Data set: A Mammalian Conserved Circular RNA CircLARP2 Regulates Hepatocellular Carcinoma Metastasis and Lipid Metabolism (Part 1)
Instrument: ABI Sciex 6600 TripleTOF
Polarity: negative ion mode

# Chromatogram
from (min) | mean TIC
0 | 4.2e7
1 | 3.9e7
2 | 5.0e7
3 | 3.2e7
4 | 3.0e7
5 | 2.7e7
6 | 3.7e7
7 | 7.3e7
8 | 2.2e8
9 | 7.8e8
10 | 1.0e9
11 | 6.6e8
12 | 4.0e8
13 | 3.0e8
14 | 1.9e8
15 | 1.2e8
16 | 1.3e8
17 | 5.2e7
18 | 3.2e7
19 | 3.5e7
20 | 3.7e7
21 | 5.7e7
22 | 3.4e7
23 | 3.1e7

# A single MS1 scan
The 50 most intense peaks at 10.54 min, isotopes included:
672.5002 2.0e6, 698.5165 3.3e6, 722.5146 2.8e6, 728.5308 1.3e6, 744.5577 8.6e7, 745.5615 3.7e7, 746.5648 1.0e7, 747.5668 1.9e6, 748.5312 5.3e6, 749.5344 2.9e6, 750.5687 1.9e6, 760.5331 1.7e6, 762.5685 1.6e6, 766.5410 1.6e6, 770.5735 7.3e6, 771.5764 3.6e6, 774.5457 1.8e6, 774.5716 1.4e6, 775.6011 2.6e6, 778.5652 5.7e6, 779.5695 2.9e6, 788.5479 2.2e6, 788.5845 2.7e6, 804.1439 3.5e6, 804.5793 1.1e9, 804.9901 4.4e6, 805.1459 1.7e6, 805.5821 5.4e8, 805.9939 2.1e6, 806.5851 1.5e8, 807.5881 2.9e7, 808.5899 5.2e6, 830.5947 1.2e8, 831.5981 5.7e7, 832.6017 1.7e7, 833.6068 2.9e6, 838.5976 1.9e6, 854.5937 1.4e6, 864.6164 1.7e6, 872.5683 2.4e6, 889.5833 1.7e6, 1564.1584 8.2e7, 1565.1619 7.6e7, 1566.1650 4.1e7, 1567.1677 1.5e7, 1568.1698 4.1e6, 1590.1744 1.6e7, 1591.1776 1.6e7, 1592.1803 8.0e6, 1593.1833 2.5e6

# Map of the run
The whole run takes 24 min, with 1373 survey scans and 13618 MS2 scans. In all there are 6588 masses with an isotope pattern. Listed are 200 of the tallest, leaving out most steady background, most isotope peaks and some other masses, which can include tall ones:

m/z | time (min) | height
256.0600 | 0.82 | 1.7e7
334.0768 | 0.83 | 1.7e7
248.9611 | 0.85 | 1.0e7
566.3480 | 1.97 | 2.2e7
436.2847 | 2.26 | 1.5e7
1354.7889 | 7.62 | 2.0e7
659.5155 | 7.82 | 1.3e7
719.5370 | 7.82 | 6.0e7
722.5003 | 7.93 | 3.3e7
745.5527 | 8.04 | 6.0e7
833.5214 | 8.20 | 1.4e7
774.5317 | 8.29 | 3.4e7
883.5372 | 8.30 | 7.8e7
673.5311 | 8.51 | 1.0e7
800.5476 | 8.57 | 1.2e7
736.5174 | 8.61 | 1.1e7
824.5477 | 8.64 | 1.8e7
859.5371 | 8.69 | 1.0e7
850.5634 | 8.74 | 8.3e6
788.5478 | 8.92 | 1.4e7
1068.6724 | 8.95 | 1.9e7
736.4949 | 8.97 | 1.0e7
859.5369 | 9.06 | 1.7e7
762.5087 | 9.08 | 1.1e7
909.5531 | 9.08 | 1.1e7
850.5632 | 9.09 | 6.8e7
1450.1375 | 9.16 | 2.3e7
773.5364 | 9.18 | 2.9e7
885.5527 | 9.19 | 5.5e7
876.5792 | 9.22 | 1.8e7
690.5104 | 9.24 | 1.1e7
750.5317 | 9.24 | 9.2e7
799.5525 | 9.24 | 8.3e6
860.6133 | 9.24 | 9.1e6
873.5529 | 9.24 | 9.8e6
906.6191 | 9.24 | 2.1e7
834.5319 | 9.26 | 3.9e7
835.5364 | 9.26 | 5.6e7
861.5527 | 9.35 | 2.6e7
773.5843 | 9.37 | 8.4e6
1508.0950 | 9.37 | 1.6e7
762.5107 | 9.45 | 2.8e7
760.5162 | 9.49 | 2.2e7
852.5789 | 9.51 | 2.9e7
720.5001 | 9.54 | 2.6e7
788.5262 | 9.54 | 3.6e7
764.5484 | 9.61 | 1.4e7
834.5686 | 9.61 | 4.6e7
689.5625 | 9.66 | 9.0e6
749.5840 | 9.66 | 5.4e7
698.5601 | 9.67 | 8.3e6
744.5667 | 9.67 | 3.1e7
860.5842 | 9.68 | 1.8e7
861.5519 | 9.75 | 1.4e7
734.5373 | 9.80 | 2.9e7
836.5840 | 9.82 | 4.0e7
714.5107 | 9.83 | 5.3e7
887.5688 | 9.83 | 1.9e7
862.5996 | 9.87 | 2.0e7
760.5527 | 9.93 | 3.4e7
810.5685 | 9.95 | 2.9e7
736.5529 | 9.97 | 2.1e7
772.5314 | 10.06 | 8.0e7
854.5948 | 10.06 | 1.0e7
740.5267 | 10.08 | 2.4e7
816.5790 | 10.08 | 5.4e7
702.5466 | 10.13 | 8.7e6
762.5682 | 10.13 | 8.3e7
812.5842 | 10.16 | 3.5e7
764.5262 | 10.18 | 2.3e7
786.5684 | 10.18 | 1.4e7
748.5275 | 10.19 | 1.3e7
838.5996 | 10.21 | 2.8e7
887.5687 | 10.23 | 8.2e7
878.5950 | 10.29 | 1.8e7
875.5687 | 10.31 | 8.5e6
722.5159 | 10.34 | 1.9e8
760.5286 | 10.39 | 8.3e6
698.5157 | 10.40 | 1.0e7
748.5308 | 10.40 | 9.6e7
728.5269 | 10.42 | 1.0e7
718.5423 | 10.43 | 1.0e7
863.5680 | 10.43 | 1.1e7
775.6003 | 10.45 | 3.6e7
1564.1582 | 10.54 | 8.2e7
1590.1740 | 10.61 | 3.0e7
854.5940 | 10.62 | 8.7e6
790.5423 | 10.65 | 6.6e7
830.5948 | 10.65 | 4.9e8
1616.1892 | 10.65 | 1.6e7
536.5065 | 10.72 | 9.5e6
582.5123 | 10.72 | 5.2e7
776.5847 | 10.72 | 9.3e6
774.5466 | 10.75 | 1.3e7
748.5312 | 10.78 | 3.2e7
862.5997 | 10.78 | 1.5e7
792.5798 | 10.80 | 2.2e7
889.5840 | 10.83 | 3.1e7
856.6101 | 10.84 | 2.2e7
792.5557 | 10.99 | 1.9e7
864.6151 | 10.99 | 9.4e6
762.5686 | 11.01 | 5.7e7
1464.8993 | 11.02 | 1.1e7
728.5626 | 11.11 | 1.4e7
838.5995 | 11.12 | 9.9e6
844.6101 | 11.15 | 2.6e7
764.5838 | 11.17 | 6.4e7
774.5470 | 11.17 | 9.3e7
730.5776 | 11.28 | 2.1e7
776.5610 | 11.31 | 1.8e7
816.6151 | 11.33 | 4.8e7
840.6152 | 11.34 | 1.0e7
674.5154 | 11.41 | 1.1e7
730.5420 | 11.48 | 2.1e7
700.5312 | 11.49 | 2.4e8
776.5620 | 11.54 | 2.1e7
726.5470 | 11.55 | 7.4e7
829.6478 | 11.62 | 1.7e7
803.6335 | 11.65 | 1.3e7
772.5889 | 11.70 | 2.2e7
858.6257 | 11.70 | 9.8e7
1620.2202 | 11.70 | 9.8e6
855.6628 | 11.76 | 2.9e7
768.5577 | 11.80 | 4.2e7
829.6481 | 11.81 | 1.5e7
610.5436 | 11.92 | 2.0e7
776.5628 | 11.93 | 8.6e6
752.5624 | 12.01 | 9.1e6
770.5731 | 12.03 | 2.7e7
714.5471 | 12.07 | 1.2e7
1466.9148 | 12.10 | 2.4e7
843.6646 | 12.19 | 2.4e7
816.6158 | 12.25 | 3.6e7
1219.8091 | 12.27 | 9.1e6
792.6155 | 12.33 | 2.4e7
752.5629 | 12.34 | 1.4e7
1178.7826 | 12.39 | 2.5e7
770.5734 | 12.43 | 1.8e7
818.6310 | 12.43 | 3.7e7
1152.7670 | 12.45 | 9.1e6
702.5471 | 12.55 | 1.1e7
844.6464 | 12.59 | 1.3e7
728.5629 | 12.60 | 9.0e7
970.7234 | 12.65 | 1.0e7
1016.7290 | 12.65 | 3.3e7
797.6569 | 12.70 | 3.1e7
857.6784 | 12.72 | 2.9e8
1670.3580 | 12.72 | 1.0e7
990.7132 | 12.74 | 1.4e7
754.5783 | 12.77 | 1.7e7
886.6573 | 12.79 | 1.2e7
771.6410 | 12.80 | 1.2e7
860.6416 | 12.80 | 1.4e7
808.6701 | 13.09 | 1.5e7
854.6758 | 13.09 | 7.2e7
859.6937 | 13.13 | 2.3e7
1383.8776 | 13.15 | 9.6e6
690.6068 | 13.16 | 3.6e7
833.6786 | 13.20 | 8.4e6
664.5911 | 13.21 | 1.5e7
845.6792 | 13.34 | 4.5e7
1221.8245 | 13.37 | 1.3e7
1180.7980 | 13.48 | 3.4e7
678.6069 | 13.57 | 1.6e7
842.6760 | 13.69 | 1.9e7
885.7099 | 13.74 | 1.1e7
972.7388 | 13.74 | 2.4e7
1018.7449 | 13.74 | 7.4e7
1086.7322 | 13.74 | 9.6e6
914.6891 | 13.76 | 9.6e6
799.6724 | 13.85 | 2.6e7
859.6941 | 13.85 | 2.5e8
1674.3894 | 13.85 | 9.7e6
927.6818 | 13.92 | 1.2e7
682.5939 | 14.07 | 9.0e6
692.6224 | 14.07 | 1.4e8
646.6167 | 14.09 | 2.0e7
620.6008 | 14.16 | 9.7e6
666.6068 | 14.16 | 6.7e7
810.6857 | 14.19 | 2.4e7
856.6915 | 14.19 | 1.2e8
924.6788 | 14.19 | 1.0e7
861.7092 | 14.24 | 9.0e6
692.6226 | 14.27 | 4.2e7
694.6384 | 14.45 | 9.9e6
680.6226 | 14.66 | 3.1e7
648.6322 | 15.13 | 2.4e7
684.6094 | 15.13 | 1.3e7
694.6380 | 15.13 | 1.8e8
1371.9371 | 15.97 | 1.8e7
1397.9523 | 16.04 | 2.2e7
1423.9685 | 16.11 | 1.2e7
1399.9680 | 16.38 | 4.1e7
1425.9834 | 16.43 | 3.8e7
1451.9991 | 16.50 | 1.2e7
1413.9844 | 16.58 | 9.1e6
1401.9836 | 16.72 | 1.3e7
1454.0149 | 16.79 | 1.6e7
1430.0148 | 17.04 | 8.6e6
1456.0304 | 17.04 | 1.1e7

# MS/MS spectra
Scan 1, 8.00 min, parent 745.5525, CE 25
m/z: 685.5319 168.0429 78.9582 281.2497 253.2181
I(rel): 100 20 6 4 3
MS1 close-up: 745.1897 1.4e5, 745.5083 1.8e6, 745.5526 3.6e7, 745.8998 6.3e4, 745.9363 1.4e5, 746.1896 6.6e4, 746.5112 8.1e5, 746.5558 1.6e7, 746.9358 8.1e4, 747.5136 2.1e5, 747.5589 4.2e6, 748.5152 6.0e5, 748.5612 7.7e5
SM 34:2;O2, C39H77N2O6P, [M+HCOO]-; sphingomyelin by its class-specific fragments.
Peak formulas, by exact mass: 685.5319 = C38H74N2O6P- (C2H4O2 lost); 168.0429 = C4H11NO4P-

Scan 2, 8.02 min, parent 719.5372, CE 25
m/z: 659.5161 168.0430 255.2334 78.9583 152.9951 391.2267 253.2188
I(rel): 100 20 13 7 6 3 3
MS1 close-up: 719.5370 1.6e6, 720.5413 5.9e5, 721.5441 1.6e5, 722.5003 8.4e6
Fragments are those of a sphingomyelin. Mass fits SM 32:1;O2, C37H75N2O6P, as [M+HCOO]-.
Peak formulas, by exact mass: 659.5161 = C36H72N2O6P- (C2H4O2 lost); 255.2334 = C16H31O2-; 168.0430 = C4H11NO4P-

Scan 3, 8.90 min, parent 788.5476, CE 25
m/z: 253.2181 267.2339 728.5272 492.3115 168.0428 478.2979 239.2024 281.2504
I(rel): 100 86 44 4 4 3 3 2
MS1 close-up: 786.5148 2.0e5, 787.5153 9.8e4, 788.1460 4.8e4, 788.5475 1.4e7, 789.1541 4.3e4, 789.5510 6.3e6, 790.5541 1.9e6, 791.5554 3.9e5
Fragments are those of a phosphatidylcholine. Mass fits PC 16:1_17:1, C41H78NO8P, as [M+HCOO]-. Chain lengths come from the fragments; sn-positions and double-bond positions are open.
Peak formulas, by exact mass: 728.5272 = C40H75NO8P- (C2H4O2 lost); 492.3115 = C24H47NO7P-; 267.2339 = C17H31O2-; 253.2181 = C16H29O2-

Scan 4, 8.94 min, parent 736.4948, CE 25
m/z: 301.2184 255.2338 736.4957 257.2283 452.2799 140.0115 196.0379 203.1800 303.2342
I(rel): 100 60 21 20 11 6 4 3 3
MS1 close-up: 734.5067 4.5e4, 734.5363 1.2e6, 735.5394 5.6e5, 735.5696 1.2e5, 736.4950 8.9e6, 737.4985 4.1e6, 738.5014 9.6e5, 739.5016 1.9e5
Lipid: PE 16:0_20:5 (C41H72NO8P, [M-H]-).
Peak formulas, by exact mass: 736.4957 = C41H71NO8P- (precursor); 452.2799 = C21H43NO7P-; 301.2184 = C20H29O2-; 257.2283 = C19H29-; 255.2338 = C16H31O2-; 140.0115 = C2H7NO4P-

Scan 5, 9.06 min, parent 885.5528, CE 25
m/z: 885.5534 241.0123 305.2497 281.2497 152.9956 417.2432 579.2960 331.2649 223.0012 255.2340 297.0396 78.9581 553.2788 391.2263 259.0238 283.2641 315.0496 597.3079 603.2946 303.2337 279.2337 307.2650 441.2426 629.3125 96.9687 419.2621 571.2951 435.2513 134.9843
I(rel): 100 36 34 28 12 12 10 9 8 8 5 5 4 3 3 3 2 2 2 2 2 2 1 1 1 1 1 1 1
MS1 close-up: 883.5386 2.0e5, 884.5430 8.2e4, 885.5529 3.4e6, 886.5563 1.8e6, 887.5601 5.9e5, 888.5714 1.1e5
Fragments are those of a phosphatidylinositol. Mass fits PI 18:1_20:3, C47H83O13P, as [M-H]-.
Peak formulas, by exact mass: 885.5534 = C47H82O13P- (precursor); 603.2946 = C29H48O11P-; 597.3079 = C27H50O12P-; 579.2960 = C27H48O11P-; 553.2788 = C25H46O11P-; 417.2432 = C21H38O6P-; 391.2263 = C19H36O6P-; 331.2649 = C22H35O2-; 315.0496 = C9H16O10P-; 307.2650 = C20H35O2-; 305.2497 = C20H33O2-; 303.2337 = C20H31O2-; 297.0396 = C9H14O9P-; 283.2641 = C18H35O2-; 281.2497 = C18H33O2-; 279.2337 = C18H31O2-; 259.0238 = C6H12O9P-; 255.2340 = C16H31O2-; 241.0123 = C6H10O8P-; 223.0012 = C6H8O7P-; 152.9956 = C3H6O5P-

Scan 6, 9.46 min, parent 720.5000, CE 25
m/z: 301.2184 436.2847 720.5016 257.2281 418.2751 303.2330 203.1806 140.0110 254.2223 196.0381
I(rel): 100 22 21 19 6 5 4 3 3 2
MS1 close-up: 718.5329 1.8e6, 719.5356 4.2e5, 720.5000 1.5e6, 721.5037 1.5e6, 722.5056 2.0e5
[M-H]- of PE O-36:6, C41H72NO7P; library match, given at the level the spectrum supports. Belongs to ether phosphatidylethanolamine.
Peak formulas, by exact mass: 720.5016 = C41H71NO7P- (precursor); 436.2847 = C21H43NO6P-; 418.2751 = C21H41NO5P-; 303.2330 = C20H31O2-; 301.2184 = C20H29O2-; 257.2281 = C19H29-

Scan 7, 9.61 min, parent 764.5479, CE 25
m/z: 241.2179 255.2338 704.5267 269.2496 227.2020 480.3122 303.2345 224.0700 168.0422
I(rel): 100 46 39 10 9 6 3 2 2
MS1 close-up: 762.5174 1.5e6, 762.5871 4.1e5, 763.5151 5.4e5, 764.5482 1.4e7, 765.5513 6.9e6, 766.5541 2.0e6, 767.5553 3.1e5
The fragments point to phosphatidylcholine: PC 15:0_16:0, C39H78NO8P, [M+HCOO]-.
Peak formulas, by exact mass: 704.5267 = C38H75NO8P- (C2H4O2 lost); 480.3122 = C23H47NO7P-; 269.2496 = C17H33O2-; 255.2338 = C16H31O2-; 241.2179 = C15H29O2-; 227.2020 = C14H27O2-

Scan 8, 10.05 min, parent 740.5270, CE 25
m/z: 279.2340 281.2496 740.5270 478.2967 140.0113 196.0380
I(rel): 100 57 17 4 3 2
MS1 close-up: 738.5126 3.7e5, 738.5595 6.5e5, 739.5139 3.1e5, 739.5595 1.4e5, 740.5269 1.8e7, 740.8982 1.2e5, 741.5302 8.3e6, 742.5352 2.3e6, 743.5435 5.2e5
Level 3: PE 18:1_18:2 | C41H76NO8P | [M-H]-.
Peak formulas, by exact mass: 740.5270 = C41H75NO8P- (precursor); 478.2967 = C23H45NO7P-; 281.2496 = C18H33O2-; 279.2340 = C18H31O2-

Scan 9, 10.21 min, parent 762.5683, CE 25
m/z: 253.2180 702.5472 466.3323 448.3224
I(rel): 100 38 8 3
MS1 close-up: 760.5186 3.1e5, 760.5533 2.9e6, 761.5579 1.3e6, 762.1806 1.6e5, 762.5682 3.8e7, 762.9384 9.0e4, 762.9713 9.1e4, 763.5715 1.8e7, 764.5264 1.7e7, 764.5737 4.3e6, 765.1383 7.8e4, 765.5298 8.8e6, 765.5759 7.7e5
A weak lead: PC O-32:1, C40H80NO7P, [M+HCOO]-. Estimated probability 0.67.
Peak formulas, by exact mass: 702.5472 = C39H77NO7P- (C2H4O2 lost); 466.3323 = C23H49NO6P-; 253.2180 = C16H29O2-

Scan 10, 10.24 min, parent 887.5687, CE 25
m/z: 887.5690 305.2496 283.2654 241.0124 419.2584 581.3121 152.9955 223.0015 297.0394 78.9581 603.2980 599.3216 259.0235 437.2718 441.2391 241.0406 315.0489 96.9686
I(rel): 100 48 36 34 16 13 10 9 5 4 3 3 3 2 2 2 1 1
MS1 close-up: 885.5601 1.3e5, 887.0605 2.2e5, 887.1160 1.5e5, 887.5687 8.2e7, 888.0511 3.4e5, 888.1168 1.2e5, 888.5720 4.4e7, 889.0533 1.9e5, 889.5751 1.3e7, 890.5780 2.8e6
The fragments point to phosphatidylinositol: PI 18:0_20:3, C47H85O13P, [M-H]-.
Peak formulas, by exact mass: 887.5690 = C47H84O13P- (precursor); 599.3216 = C27H52O12P-; 581.3121 = C27H50O11P-; 437.2718 = C28H37O4-; 419.2584 = C21H40O6P-; 305.2496 = C20H33O2-; 297.0394 = C9H14O9P-; 283.2654 = C18H35O2-; 259.0235 = C6H12O9P-; 241.0124 = C6H10O8P-; 223.0015 = C6H8O7P-; 152.9955 = C3H6O5P-

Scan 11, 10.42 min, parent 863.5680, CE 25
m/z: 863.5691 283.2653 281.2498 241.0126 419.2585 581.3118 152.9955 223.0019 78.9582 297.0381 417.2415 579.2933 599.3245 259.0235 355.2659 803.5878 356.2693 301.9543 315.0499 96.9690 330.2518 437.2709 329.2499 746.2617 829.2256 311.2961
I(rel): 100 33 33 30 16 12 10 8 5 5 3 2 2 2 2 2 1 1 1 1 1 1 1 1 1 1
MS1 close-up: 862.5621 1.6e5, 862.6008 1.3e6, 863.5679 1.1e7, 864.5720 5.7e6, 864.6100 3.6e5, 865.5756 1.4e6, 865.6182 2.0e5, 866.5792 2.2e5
Lipid: PI 18:0_18:1 (C45H85O13P, [M-H]-).
Peak formulas, by exact mass: 863.5691 = C45H84O13P- (precursor); 581.3118 = C27H50O11P-; 419.2585 = C21H40O6P-; 417.2415 = C21H38O6P-; 355.2659 = C24H35O2-; 297.0381 = C9H14O9P-; 283.2653 = C18H35O2-; 281.2498 = C18H33O2-; 259.0235 = C6H12O9P-; 241.0126 = C6H10O8P-; 223.0019 = C6H8O7P-; 152.9955 = C3H6O5P-

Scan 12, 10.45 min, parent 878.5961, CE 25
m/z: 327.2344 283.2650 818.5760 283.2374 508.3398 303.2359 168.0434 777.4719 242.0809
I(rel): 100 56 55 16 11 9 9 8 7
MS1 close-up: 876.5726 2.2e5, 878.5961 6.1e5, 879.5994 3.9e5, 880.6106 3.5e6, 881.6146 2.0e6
phosphatidylcholine; PC 18:0_22:6; C48H84NO8P; [M+HCOO]-.
Peak formulas, by exact mass: 777.4719 = C43H70O10P- (C6H15N lost); 327.2344 = C22H31O2-; 283.2650 = C18H35O2-; 242.0809 = C7H17NO6P-; 168.0434 = C4H11NO4P-

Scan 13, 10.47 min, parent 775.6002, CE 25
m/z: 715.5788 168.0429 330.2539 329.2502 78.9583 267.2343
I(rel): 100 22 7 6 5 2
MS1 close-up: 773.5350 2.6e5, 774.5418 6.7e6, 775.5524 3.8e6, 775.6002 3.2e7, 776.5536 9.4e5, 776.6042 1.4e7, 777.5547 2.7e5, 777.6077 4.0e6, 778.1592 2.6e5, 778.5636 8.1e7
Fragments are those of a sphingomyelin. Mass fits SM 36:1;O2, C41H83N2O6P, as [M+HCOO]-.
Peak formulas, by exact mass: 715.5788 = C40H80N2O6P- (C2H4O2 lost); 329.2502 = C22H33O2-; 168.0429 = C4H11NO4P-; 78.9583 = O3P-

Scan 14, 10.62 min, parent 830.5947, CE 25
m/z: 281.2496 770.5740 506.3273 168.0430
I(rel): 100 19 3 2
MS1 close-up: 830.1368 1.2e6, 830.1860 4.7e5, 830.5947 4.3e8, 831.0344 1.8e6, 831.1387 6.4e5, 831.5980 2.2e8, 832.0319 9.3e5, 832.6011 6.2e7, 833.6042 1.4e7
Level 3: PC 18:1_18:1 | C44H84NO8P | [M+HCOO]-.
Peak formulas, by exact mass: 770.5740 = C43H81NO8P- (C2H4O2 lost); 281.2496 = C18H33O2-

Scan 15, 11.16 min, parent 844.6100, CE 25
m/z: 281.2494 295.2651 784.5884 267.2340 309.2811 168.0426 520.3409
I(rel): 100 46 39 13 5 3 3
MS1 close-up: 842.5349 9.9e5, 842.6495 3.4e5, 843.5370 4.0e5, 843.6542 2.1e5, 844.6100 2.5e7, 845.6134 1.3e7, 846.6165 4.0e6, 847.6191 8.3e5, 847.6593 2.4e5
Level 3: PC 18:1_19:1 | C45H86NO8P | [M+HCOO]-.
Peak formulas, by exact mass: 784.5884 = C44H83NO8P- (C2H4O2 lost); 309.2811 = C20H37O2-; 295.2651 = C19H35O2-; 281.2494 = C18H33O2-; 267.2340 = C17H31O2-

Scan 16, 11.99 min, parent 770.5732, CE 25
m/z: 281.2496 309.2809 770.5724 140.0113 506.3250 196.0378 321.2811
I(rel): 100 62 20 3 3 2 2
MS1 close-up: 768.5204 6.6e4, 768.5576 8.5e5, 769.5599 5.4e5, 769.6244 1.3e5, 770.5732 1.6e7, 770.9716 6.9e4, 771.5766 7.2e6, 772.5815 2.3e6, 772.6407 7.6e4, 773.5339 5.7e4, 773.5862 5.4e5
Fragments are those of a phosphatidylethanolamine. Mass fits PE 18:1_20:1, C43H82NO8P, as [M-H]-.
Peak formulas, by exact mass: 770.5724 = C43H81NO8P- (precursor); 309.2809 = C20H37O2-; 281.2496 = C18H33O2-

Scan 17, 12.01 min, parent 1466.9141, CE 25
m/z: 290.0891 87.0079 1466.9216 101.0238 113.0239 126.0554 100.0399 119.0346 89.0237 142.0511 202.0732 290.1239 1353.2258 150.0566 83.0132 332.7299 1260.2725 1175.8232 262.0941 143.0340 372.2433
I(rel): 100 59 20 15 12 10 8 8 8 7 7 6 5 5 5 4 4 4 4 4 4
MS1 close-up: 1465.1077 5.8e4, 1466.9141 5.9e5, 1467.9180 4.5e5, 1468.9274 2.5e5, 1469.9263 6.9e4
Tentatively GM2 d20:1/22:0, CCCCCCCCCCCCCCCC=CC(O)C(COC1OC(CO)C(OC2OC(CO)C(OC3OC(CO)C(O)C(O)C3NC(C)=O)C(OC3(C(=O)O)CC(O)C(NC(C)=O)C(C(O)C(O)CO)O3)C2O)C(O)C1O)NC(=O)CCCCCCCCCCCCCCCCCCCCC or a related isomer (C73H133N3O26, [M-H]-). Estimated probability 0.52. Likely class: Sphingolipids.
Peak formulas, by exact mass: 1466.9216 = C73H132N3O26- (precursor); 1175.8232 = C67H115O16-; 290.0891 = C11H16NO8-; 262.0941 = C10H16NO7-; 202.0732 = C8H12NO5-; 150.0566 = C8H8NO2-; 142.0511 = C6H8NO3-; 119.0346 = C4H7O4-; 113.0239 = C5H5O3-; 101.0238 = C4H5O3-; 100.0399 = C4H6NO2-; 83.0132 = C4H3O2-

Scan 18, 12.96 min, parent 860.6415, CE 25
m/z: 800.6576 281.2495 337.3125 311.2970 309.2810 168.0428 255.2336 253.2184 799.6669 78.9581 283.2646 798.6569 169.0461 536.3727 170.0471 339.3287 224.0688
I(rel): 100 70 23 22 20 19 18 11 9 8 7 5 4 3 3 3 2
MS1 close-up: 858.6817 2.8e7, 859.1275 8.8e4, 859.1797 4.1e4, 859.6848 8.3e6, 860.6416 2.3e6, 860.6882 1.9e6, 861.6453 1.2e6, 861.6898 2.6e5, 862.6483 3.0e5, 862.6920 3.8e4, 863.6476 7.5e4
Lipid PC 38:1 (C46H90NO8P, [M+HCOO]-); chains and positions are not fixed. Estimated probability 0.97.
Peak formulas, by exact mass: 337.3125 = C22H41O2-; 311.2970 = C20H39O2-; 309.2810 = C20H37O2-; 283.2646 = C18H35O2-; 281.2495 = C18H33O2-; 255.2336 = C16H31O2-; 253.2184 = C16H29O2-; 168.0428 = C4H11NO4P-

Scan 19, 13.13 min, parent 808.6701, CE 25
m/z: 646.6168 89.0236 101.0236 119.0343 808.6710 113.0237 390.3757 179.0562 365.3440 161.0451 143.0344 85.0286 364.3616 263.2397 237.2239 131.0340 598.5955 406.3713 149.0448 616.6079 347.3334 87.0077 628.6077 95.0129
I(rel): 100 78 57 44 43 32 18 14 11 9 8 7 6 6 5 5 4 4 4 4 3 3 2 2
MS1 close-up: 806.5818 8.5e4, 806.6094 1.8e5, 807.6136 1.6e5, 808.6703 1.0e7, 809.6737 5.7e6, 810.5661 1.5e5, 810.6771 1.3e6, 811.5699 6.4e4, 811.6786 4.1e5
Lipid HexCer 42:2;O2 (C48H91NO8, [M-H]-); chains and positions are not fixed. Estimated probability 0.92.
Peak formulas, by exact mass: 808.6710 = C48H90NO8- (precursor); 646.6168 = C42H80NO3- (C6H10O5 lost); 598.5955 = C41H76NO-; 390.3757 = C26H48NO-; 365.3440 = C24H45O2-; 263.2397 = C18H31O-; 237.2239 = C16H29O-; 179.0562 = C6H11O6-; 161.0451 = C6H9O5-; 119.0343 = C4H7O4-

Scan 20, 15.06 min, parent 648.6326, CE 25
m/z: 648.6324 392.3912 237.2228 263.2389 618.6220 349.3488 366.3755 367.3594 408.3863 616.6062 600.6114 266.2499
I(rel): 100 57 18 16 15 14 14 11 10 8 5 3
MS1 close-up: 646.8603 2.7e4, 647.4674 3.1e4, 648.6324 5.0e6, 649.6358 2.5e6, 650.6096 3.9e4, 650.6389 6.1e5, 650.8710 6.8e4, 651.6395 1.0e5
Lipid Cer 42:1;O2 (C42H83NO3, [M-H]-), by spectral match. Compound class: ceramide.
Peak formulas, by exact mass: 648.6324 = C42H82NO3- (precursor); 408.3863 = C26H50NO2-; 392.3912 = C26H50NO-; 367.3594 = C24H47O2-; 366.3755 = C24H48NO-; 349.3488 = C24H45O-; 266.2499 = C17H32NO-; 263.2389 = C18H31O-; 237.2228 = C16H29O-

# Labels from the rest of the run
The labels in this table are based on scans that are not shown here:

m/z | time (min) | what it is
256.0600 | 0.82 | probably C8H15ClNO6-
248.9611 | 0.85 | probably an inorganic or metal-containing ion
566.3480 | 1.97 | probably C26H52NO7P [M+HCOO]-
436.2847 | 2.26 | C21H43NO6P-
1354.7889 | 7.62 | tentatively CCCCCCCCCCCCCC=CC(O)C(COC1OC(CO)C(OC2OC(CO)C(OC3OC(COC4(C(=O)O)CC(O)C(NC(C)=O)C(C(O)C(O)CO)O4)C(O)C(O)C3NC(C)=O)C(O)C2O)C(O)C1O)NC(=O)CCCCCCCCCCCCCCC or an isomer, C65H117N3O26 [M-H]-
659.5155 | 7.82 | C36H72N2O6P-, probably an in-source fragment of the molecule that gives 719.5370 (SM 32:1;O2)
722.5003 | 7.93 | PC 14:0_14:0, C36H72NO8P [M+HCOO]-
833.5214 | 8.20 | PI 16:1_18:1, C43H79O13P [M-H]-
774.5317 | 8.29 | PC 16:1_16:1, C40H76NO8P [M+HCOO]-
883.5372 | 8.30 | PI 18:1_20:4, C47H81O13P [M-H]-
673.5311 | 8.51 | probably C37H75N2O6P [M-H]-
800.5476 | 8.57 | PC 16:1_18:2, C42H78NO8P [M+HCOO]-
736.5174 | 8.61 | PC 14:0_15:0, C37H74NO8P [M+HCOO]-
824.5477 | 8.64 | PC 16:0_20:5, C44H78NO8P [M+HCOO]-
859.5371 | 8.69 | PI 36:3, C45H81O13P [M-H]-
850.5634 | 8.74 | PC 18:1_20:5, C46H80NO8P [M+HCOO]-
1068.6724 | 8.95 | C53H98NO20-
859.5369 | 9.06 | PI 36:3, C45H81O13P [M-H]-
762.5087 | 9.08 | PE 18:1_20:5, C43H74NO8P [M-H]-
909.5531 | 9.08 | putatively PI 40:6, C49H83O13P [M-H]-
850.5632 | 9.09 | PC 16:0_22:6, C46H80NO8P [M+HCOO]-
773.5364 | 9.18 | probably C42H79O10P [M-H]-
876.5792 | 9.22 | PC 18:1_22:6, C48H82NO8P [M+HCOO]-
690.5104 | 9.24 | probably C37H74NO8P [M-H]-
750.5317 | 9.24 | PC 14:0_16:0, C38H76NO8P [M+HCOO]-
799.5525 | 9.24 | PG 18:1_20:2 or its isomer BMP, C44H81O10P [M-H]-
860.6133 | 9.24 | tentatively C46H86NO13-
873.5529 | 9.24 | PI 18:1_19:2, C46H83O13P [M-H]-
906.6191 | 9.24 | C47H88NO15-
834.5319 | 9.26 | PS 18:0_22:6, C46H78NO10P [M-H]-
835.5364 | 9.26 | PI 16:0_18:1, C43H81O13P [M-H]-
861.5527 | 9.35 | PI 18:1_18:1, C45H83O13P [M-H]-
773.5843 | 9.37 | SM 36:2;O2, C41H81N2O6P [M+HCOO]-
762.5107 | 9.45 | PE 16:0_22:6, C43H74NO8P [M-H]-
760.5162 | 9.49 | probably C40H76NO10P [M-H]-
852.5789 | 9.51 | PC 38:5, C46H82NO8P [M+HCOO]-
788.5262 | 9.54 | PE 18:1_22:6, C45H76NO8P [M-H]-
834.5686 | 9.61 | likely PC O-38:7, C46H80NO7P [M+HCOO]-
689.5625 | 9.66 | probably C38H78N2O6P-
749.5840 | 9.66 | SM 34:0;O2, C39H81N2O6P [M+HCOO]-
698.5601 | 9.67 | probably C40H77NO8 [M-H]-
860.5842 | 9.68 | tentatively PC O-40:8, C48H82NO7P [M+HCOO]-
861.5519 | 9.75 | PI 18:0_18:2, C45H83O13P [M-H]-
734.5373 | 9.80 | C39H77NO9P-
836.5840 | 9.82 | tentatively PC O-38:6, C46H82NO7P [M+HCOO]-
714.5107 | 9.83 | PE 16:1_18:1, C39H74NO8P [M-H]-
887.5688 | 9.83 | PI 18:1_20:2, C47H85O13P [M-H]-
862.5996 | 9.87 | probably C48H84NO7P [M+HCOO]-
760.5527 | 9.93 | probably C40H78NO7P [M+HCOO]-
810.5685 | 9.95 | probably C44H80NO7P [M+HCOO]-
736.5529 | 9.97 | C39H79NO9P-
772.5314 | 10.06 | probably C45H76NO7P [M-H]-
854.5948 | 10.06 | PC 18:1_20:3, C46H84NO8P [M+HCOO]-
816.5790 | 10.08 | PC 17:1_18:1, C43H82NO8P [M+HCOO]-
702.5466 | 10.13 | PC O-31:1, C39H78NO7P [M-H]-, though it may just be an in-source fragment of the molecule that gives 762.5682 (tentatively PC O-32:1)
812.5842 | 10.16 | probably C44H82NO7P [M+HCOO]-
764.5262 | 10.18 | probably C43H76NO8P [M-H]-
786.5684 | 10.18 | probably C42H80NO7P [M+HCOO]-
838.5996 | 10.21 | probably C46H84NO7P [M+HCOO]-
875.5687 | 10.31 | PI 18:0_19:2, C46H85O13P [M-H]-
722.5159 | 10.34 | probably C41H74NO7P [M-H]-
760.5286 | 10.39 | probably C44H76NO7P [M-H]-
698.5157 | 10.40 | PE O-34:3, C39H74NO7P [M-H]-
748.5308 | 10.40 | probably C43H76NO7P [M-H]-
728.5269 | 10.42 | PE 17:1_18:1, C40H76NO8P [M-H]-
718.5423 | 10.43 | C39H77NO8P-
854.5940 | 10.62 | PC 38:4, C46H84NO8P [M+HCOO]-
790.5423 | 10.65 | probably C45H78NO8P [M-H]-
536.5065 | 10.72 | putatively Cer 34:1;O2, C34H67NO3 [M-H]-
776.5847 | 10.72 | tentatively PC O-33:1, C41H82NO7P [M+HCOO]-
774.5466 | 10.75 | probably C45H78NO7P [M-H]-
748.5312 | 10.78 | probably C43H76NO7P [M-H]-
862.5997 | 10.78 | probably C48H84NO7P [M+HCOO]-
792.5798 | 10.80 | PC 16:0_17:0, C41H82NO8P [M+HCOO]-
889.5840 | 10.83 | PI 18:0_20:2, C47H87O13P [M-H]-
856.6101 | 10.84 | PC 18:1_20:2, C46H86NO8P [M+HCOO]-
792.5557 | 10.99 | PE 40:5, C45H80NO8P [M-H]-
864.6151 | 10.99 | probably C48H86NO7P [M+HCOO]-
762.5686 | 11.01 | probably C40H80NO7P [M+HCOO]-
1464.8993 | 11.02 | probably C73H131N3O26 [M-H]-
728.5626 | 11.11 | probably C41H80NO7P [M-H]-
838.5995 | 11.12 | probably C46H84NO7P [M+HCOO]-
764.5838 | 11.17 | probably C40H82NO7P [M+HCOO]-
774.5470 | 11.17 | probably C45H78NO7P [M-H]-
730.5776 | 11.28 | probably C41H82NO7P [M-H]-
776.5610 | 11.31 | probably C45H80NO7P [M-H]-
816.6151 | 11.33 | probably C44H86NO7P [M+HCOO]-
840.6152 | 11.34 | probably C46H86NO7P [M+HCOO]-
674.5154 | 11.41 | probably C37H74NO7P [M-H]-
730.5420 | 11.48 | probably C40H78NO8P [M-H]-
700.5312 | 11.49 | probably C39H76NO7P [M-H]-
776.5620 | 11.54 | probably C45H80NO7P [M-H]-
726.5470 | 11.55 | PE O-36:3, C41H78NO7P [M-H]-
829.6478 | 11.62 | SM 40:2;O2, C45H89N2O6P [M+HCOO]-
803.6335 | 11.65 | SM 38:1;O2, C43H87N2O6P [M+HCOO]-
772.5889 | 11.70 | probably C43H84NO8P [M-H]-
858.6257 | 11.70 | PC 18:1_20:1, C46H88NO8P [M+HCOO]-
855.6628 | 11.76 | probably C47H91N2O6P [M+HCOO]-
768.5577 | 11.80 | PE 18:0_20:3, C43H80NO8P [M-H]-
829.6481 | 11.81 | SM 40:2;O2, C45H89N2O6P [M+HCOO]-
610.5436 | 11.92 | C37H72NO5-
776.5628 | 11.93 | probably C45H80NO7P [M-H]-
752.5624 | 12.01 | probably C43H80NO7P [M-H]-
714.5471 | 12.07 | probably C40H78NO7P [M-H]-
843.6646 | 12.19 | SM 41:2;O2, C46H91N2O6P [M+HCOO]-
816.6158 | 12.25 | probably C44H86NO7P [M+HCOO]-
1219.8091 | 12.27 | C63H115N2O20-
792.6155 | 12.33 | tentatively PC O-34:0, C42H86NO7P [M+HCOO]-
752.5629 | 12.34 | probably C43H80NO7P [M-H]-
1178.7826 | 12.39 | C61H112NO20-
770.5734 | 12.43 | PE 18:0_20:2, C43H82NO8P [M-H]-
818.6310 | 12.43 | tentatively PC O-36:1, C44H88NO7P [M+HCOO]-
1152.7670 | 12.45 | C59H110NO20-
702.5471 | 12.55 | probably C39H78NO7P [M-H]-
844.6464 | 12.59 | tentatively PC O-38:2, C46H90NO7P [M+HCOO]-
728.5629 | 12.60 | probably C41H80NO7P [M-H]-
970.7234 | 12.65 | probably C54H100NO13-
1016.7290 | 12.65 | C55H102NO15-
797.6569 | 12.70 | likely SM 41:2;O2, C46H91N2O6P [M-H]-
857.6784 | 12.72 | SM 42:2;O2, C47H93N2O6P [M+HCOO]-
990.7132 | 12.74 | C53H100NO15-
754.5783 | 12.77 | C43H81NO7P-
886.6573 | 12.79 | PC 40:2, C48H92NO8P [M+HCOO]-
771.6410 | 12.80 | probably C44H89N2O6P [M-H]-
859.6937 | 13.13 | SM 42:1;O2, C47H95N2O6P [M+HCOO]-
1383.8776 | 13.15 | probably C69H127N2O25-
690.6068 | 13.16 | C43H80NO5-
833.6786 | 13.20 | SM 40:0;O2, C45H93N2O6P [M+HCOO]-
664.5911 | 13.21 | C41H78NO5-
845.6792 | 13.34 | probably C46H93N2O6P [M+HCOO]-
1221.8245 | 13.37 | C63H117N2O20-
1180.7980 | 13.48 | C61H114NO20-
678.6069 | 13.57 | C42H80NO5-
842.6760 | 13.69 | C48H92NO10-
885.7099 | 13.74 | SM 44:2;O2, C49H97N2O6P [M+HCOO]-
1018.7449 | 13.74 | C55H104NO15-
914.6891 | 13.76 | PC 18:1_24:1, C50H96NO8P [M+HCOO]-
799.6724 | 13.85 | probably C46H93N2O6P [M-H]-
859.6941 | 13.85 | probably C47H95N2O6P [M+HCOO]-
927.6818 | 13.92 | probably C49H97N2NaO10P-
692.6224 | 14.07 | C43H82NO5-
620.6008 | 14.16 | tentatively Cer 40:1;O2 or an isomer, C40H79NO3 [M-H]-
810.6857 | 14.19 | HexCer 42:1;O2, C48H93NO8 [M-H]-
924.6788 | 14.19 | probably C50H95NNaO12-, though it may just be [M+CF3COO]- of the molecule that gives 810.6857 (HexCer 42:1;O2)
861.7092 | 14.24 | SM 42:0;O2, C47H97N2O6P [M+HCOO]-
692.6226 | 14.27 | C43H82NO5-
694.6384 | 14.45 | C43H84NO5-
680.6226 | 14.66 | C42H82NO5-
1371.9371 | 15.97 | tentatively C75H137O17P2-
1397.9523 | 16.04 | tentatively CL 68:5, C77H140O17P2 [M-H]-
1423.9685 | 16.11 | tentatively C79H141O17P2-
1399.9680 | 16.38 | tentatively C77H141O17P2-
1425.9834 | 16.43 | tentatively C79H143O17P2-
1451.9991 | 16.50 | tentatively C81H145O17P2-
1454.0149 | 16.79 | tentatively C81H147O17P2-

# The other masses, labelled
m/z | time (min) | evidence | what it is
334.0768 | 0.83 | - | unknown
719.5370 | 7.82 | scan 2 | SM 32:1;O2, C37H75N2O6P [M+HCOO]-
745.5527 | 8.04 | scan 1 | SM 34:2;O2, C39H77N2O6P [M+HCOO]-
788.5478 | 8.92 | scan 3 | PC 16:1_17:1, C41H78NO8P [M+HCOO]-
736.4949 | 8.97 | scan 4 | PE 16:0_20:5, C41H72NO8P [M-H]-
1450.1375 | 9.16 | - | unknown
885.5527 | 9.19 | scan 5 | PI 18:1_20:3, C47H83O13P [M-H]-
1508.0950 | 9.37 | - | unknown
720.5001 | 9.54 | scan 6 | putatively PE O-36:6, C41H72NO7P [M-H]-
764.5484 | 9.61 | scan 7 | PC 15:0_16:0, C39H78NO8P [M+HCOO]-
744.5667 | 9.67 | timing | probably [M+HCOO]- of the molecule that gives 698.5601 (C40H77NO8)
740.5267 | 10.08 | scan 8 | PE 18:1_18:2, C41H76NO8P [M-H]-
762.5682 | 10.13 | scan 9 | tentatively PC O-32:1, C40H80NO7P [M+HCOO]-
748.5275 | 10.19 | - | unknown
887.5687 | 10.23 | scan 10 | PI 18:0_20:3, C47H85O13P [M-H]-
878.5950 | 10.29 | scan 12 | PC 18:0_22:6, C48H84NO8P [M+HCOO]-
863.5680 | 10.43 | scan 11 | PI 18:0_18:1, C45H85O13P [M-H]-
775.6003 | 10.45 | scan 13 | SM 36:1;O2, C41H83N2O6P [M+HCOO]-
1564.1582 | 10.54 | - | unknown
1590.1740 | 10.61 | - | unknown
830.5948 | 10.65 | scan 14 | PC 18:1_18:1, C44H84NO8P [M+HCOO]-
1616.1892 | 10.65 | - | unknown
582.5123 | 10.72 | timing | probably [M+HCOO]- of the molecule that gives 536.5065 (putatively Cer 34:1;O2)
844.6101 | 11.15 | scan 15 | PC 18:1_19:1, C45H86NO8P [M+HCOO]-
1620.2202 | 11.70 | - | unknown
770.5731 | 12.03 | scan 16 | PE 18:1_20:1, C43H82NO8P [M-H]-
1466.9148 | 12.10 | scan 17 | tentatively GM2 d20:1/22:0 or an isomer, C73H133N3O26 [M-H]-
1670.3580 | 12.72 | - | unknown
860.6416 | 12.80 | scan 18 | PC 38:1, C46H90NO8P [M+HCOO]-
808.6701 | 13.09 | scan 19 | HexCer 42:2;O2, C48H91NO8 [M-H]-
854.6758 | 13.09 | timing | probably [M+HCOO]- of the molecule that gives 808.6701 (HexCer 42:2;O2)
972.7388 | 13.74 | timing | probably [M-H]- of the molecule that gives 1018.7449 (C54H103NO13)
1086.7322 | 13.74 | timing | probably [M+HCOO+HCOONa]- of the molecule that gives 1018.7449 (C54H103NO13)
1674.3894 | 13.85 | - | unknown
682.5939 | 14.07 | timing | probably [M+Cl]- of the molecule that gives 692.6224 (C42H81NO3)
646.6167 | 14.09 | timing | probably [M-H]- of the molecule that gives 692.6224 (C42H81NO3)
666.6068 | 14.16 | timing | probably [M+HCOO]- of the molecule that gives 620.6008 (tentatively Cer 40:1;O2 or an isomer)
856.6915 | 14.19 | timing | probably [M+HCOO]- of the molecule that gives 810.6857 (HexCer 42:1;O2)
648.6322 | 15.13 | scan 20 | putatively Cer 42:1;O2, C42H83NO3 [M-H]-
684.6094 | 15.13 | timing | probably [M+Cl]- of the molecule that gives 648.6322 (putatively Cer 42:1;O2)
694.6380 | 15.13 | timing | probably [M+HCOO]- of the molecule that gives 648.6322 (putatively Cer 42:1;O2)
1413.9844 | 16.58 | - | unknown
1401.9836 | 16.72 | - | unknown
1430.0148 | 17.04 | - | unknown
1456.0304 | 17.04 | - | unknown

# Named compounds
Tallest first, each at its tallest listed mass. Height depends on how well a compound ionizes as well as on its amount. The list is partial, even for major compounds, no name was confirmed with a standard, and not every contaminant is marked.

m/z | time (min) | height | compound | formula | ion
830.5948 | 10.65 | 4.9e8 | PC 18:1_18:1 | C44H84NO8P | [M+HCOO]-
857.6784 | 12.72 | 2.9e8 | SM 42:2;O2 | C47H93N2O6P | [M+HCOO]-
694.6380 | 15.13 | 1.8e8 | putatively Cer 42:1;O2 | C42H83NO3 | probably [M+HCOO]-
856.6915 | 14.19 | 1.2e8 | HexCer 42:1;O2 | C48H93NO8 | probably [M+HCOO]-
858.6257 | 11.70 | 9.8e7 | PC 18:1_20:1 | C46H88NO8P | [M+HCOO]-
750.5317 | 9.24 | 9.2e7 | PC 14:0_16:0 | C38H76NO8P | [M+HCOO]-
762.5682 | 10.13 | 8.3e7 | tentatively PC O-32:1 | C40H80NO7P | [M+HCOO]-
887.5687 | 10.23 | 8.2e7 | PI 18:0_20:3 | C47H85O13P | [M-H]-
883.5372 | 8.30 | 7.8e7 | PI 18:1_20:4 | C47H81O13P | [M-H]-
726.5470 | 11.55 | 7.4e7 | PE O-36:3 | C41H78NO7P | [M-H]-
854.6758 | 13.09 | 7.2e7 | HexCer 42:2;O2 | C48H91NO8 | probably [M+HCOO]-
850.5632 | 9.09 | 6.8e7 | PC 16:0_22:6 | C46H80NO8P | [M+HCOO]-
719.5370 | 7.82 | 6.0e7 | SM 32:1;O2 | C37H75N2O6P | [M+HCOO]-
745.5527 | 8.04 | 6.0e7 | SM 34:2;O2 | C39H77N2O6P | [M+HCOO]-
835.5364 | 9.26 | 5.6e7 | PI 16:0_18:1 | C43H81O13P | [M-H]-
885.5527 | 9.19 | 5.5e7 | PI 18:1_20:3 | C47H83O13P | [M-H]-
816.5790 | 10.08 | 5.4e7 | PC 17:1_18:1 | C43H82NO8P | [M+HCOO]-
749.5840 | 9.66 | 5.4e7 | SM 34:0;O2 | C39H81N2O6P | [M+HCOO]-
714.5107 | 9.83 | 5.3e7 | PE 16:1_18:1 | C39H74NO8P | [M-H]-
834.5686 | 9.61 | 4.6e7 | likely PC O-38:7 | C46H80NO7P | [M+HCOO]-
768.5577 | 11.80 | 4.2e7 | PE 18:0_20:3 | C43H80NO8P | [M-H]-
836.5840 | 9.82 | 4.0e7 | tentatively PC O-38:6 | C46H82NO7P | [M+HCOO]-
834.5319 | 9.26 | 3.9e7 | PS 18:0_22:6 | C46H78NO10P | [M-H]-
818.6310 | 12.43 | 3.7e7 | tentatively PC O-36:1 | C44H88NO7P | [M+HCOO]-
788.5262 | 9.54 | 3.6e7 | PE 18:1_22:6 | C45H76NO8P | [M-H]-
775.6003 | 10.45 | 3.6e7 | SM 36:1;O2 | C41H83N2O6P | [M+HCOO]-
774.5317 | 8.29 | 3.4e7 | PC 16:1_16:1 | C40H76NO8P | [M+HCOO]-
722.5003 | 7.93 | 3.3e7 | PC 14:0_14:0 | C36H72NO8P | [M+HCOO]-
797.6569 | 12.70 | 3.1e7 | likely SM 41:2;O2 | C46H91N2O6P | [M-H]-
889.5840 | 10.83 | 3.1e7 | PI 18:0_20:2 | C47H87O13P | [M-H]-
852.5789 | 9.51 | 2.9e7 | PC 38:5 | C46H82NO8P | [M+HCOO]-
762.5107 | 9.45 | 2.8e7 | PE 16:0_22:6 | C43H74NO8P | [M-H]-
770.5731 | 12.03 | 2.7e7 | PE 18:1_20:1 | C43H82NO8P | [M-H]-
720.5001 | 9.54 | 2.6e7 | putatively PE O-36:6 | C41H72NO7P | [M-H]-
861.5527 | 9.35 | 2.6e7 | PI 18:1_18:1 | C45H83O13P | [M-H]-
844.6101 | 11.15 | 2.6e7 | PC 18:1_19:1 | C45H86NO8P | [M+HCOO]-
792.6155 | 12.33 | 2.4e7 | tentatively PC O-34:0 | C42H86NO7P | [M+HCOO]-
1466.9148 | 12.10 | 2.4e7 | tentatively GM2 d20:1/22:0 or an isomer | C73H133N3O26 | [M-H]-
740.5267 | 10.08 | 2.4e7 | PE 18:1_18:2 | C41H76NO8P | [M-H]-
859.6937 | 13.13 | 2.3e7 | SM 42:1;O2 | C47H95N2O6P | [M+HCOO]-
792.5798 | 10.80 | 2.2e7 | PC 16:0_17:0 | C41H82NO8P | [M+HCOO]-
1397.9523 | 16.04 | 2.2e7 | tentatively CL 68:5 | C77H140O17P2 | [M-H]-
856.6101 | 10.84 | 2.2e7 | PC 18:1_20:2 | C46H86NO8P | [M+HCOO]-
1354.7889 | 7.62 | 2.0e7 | tentatively CCCCCCCCCCCCCC=CC(O)C(COC1OC(CO)C(OC2OC(CO)C(OC3OC(COC4(C(=O)O)CC(O)C(NC(C)=O)C(C(O)C(O)CO)O4)C(O)C(O)C3NC(C)=O)C(O)C2O)C(O)C1O)NC(=O)CCCCCCCCCCCCCCC or an isomer | C65H117N3O26 | [M-H]-
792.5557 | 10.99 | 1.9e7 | PE 40:5 | C45H80NO8P | [M-H]-
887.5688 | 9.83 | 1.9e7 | PI 18:1_20:2 | C47H85O13P | [M-H]-
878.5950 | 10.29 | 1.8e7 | PC 18:0_22:6 | C48H84NO8P | [M+HCOO]-
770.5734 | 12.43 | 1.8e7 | PE 18:0_20:2 | C43H82NO8P | [M-H]-
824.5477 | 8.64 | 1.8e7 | PC 16:0_20:5 | C44H78NO8P | [M+HCOO]-
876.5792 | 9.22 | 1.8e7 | PC 18:1_22:6 | C48H82NO8P | [M+HCOO]-
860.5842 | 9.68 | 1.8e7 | tentatively PC O-40:8 | C48H82NO7P | [M+HCOO]-
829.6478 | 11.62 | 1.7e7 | SM 40:2;O2 | C45H89N2O6P | [M+HCOO]-
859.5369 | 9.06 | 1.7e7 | PI 36:3 | C45H81O13P | [M-H]-
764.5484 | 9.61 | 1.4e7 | PC 15:0_16:0 | C39H78NO8P | [M+HCOO]-
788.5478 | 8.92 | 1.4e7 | PC 16:1_17:1 | C41H78NO8P | [M+HCOO]-
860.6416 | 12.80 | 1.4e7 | PC 38:1 | C46H90NO8P | [M+HCOO]-
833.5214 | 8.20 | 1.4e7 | PI 16:1_18:1 | C43H79O13P | [M-H]-
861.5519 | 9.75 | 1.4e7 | PI 18:0_18:2 | C45H83O13P | [M-H]-
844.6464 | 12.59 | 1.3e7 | tentatively PC O-38:2 | C46H90NO7P | [M+HCOO]-
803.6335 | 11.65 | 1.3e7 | SM 38:1;O2 | C43H87N2O6P | [M+HCOO]-
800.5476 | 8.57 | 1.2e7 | PC 16:1_18:2 | C42H78NO8P | [M+HCOO]-
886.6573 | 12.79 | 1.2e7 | PC 40:2 | C48H92NO8P | [M+HCOO]-
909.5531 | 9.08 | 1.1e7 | putatively PI 40:6 | C49H83O13P | [M-H]-
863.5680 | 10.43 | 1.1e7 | PI 18:0_18:1 | C45H85O13P | [M-H]-
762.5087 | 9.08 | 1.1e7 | PE 18:1_20:5 | C43H74NO8P | [M-H]-
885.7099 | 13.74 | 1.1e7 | SM 44:2;O2 | C49H97N2O6P | [M+HCOO]-
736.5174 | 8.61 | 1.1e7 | PC 14:0_15:0 | C37H74NO8P | [M+HCOO]-
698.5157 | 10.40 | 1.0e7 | PE O-34:3 | C39H74NO7P | [M-H]-
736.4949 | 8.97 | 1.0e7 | PE 16:0_20:5 | C41H72NO8P | [M-H]-
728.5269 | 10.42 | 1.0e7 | PE 17:1_18:1 | C40H76NO8P | [M-H]-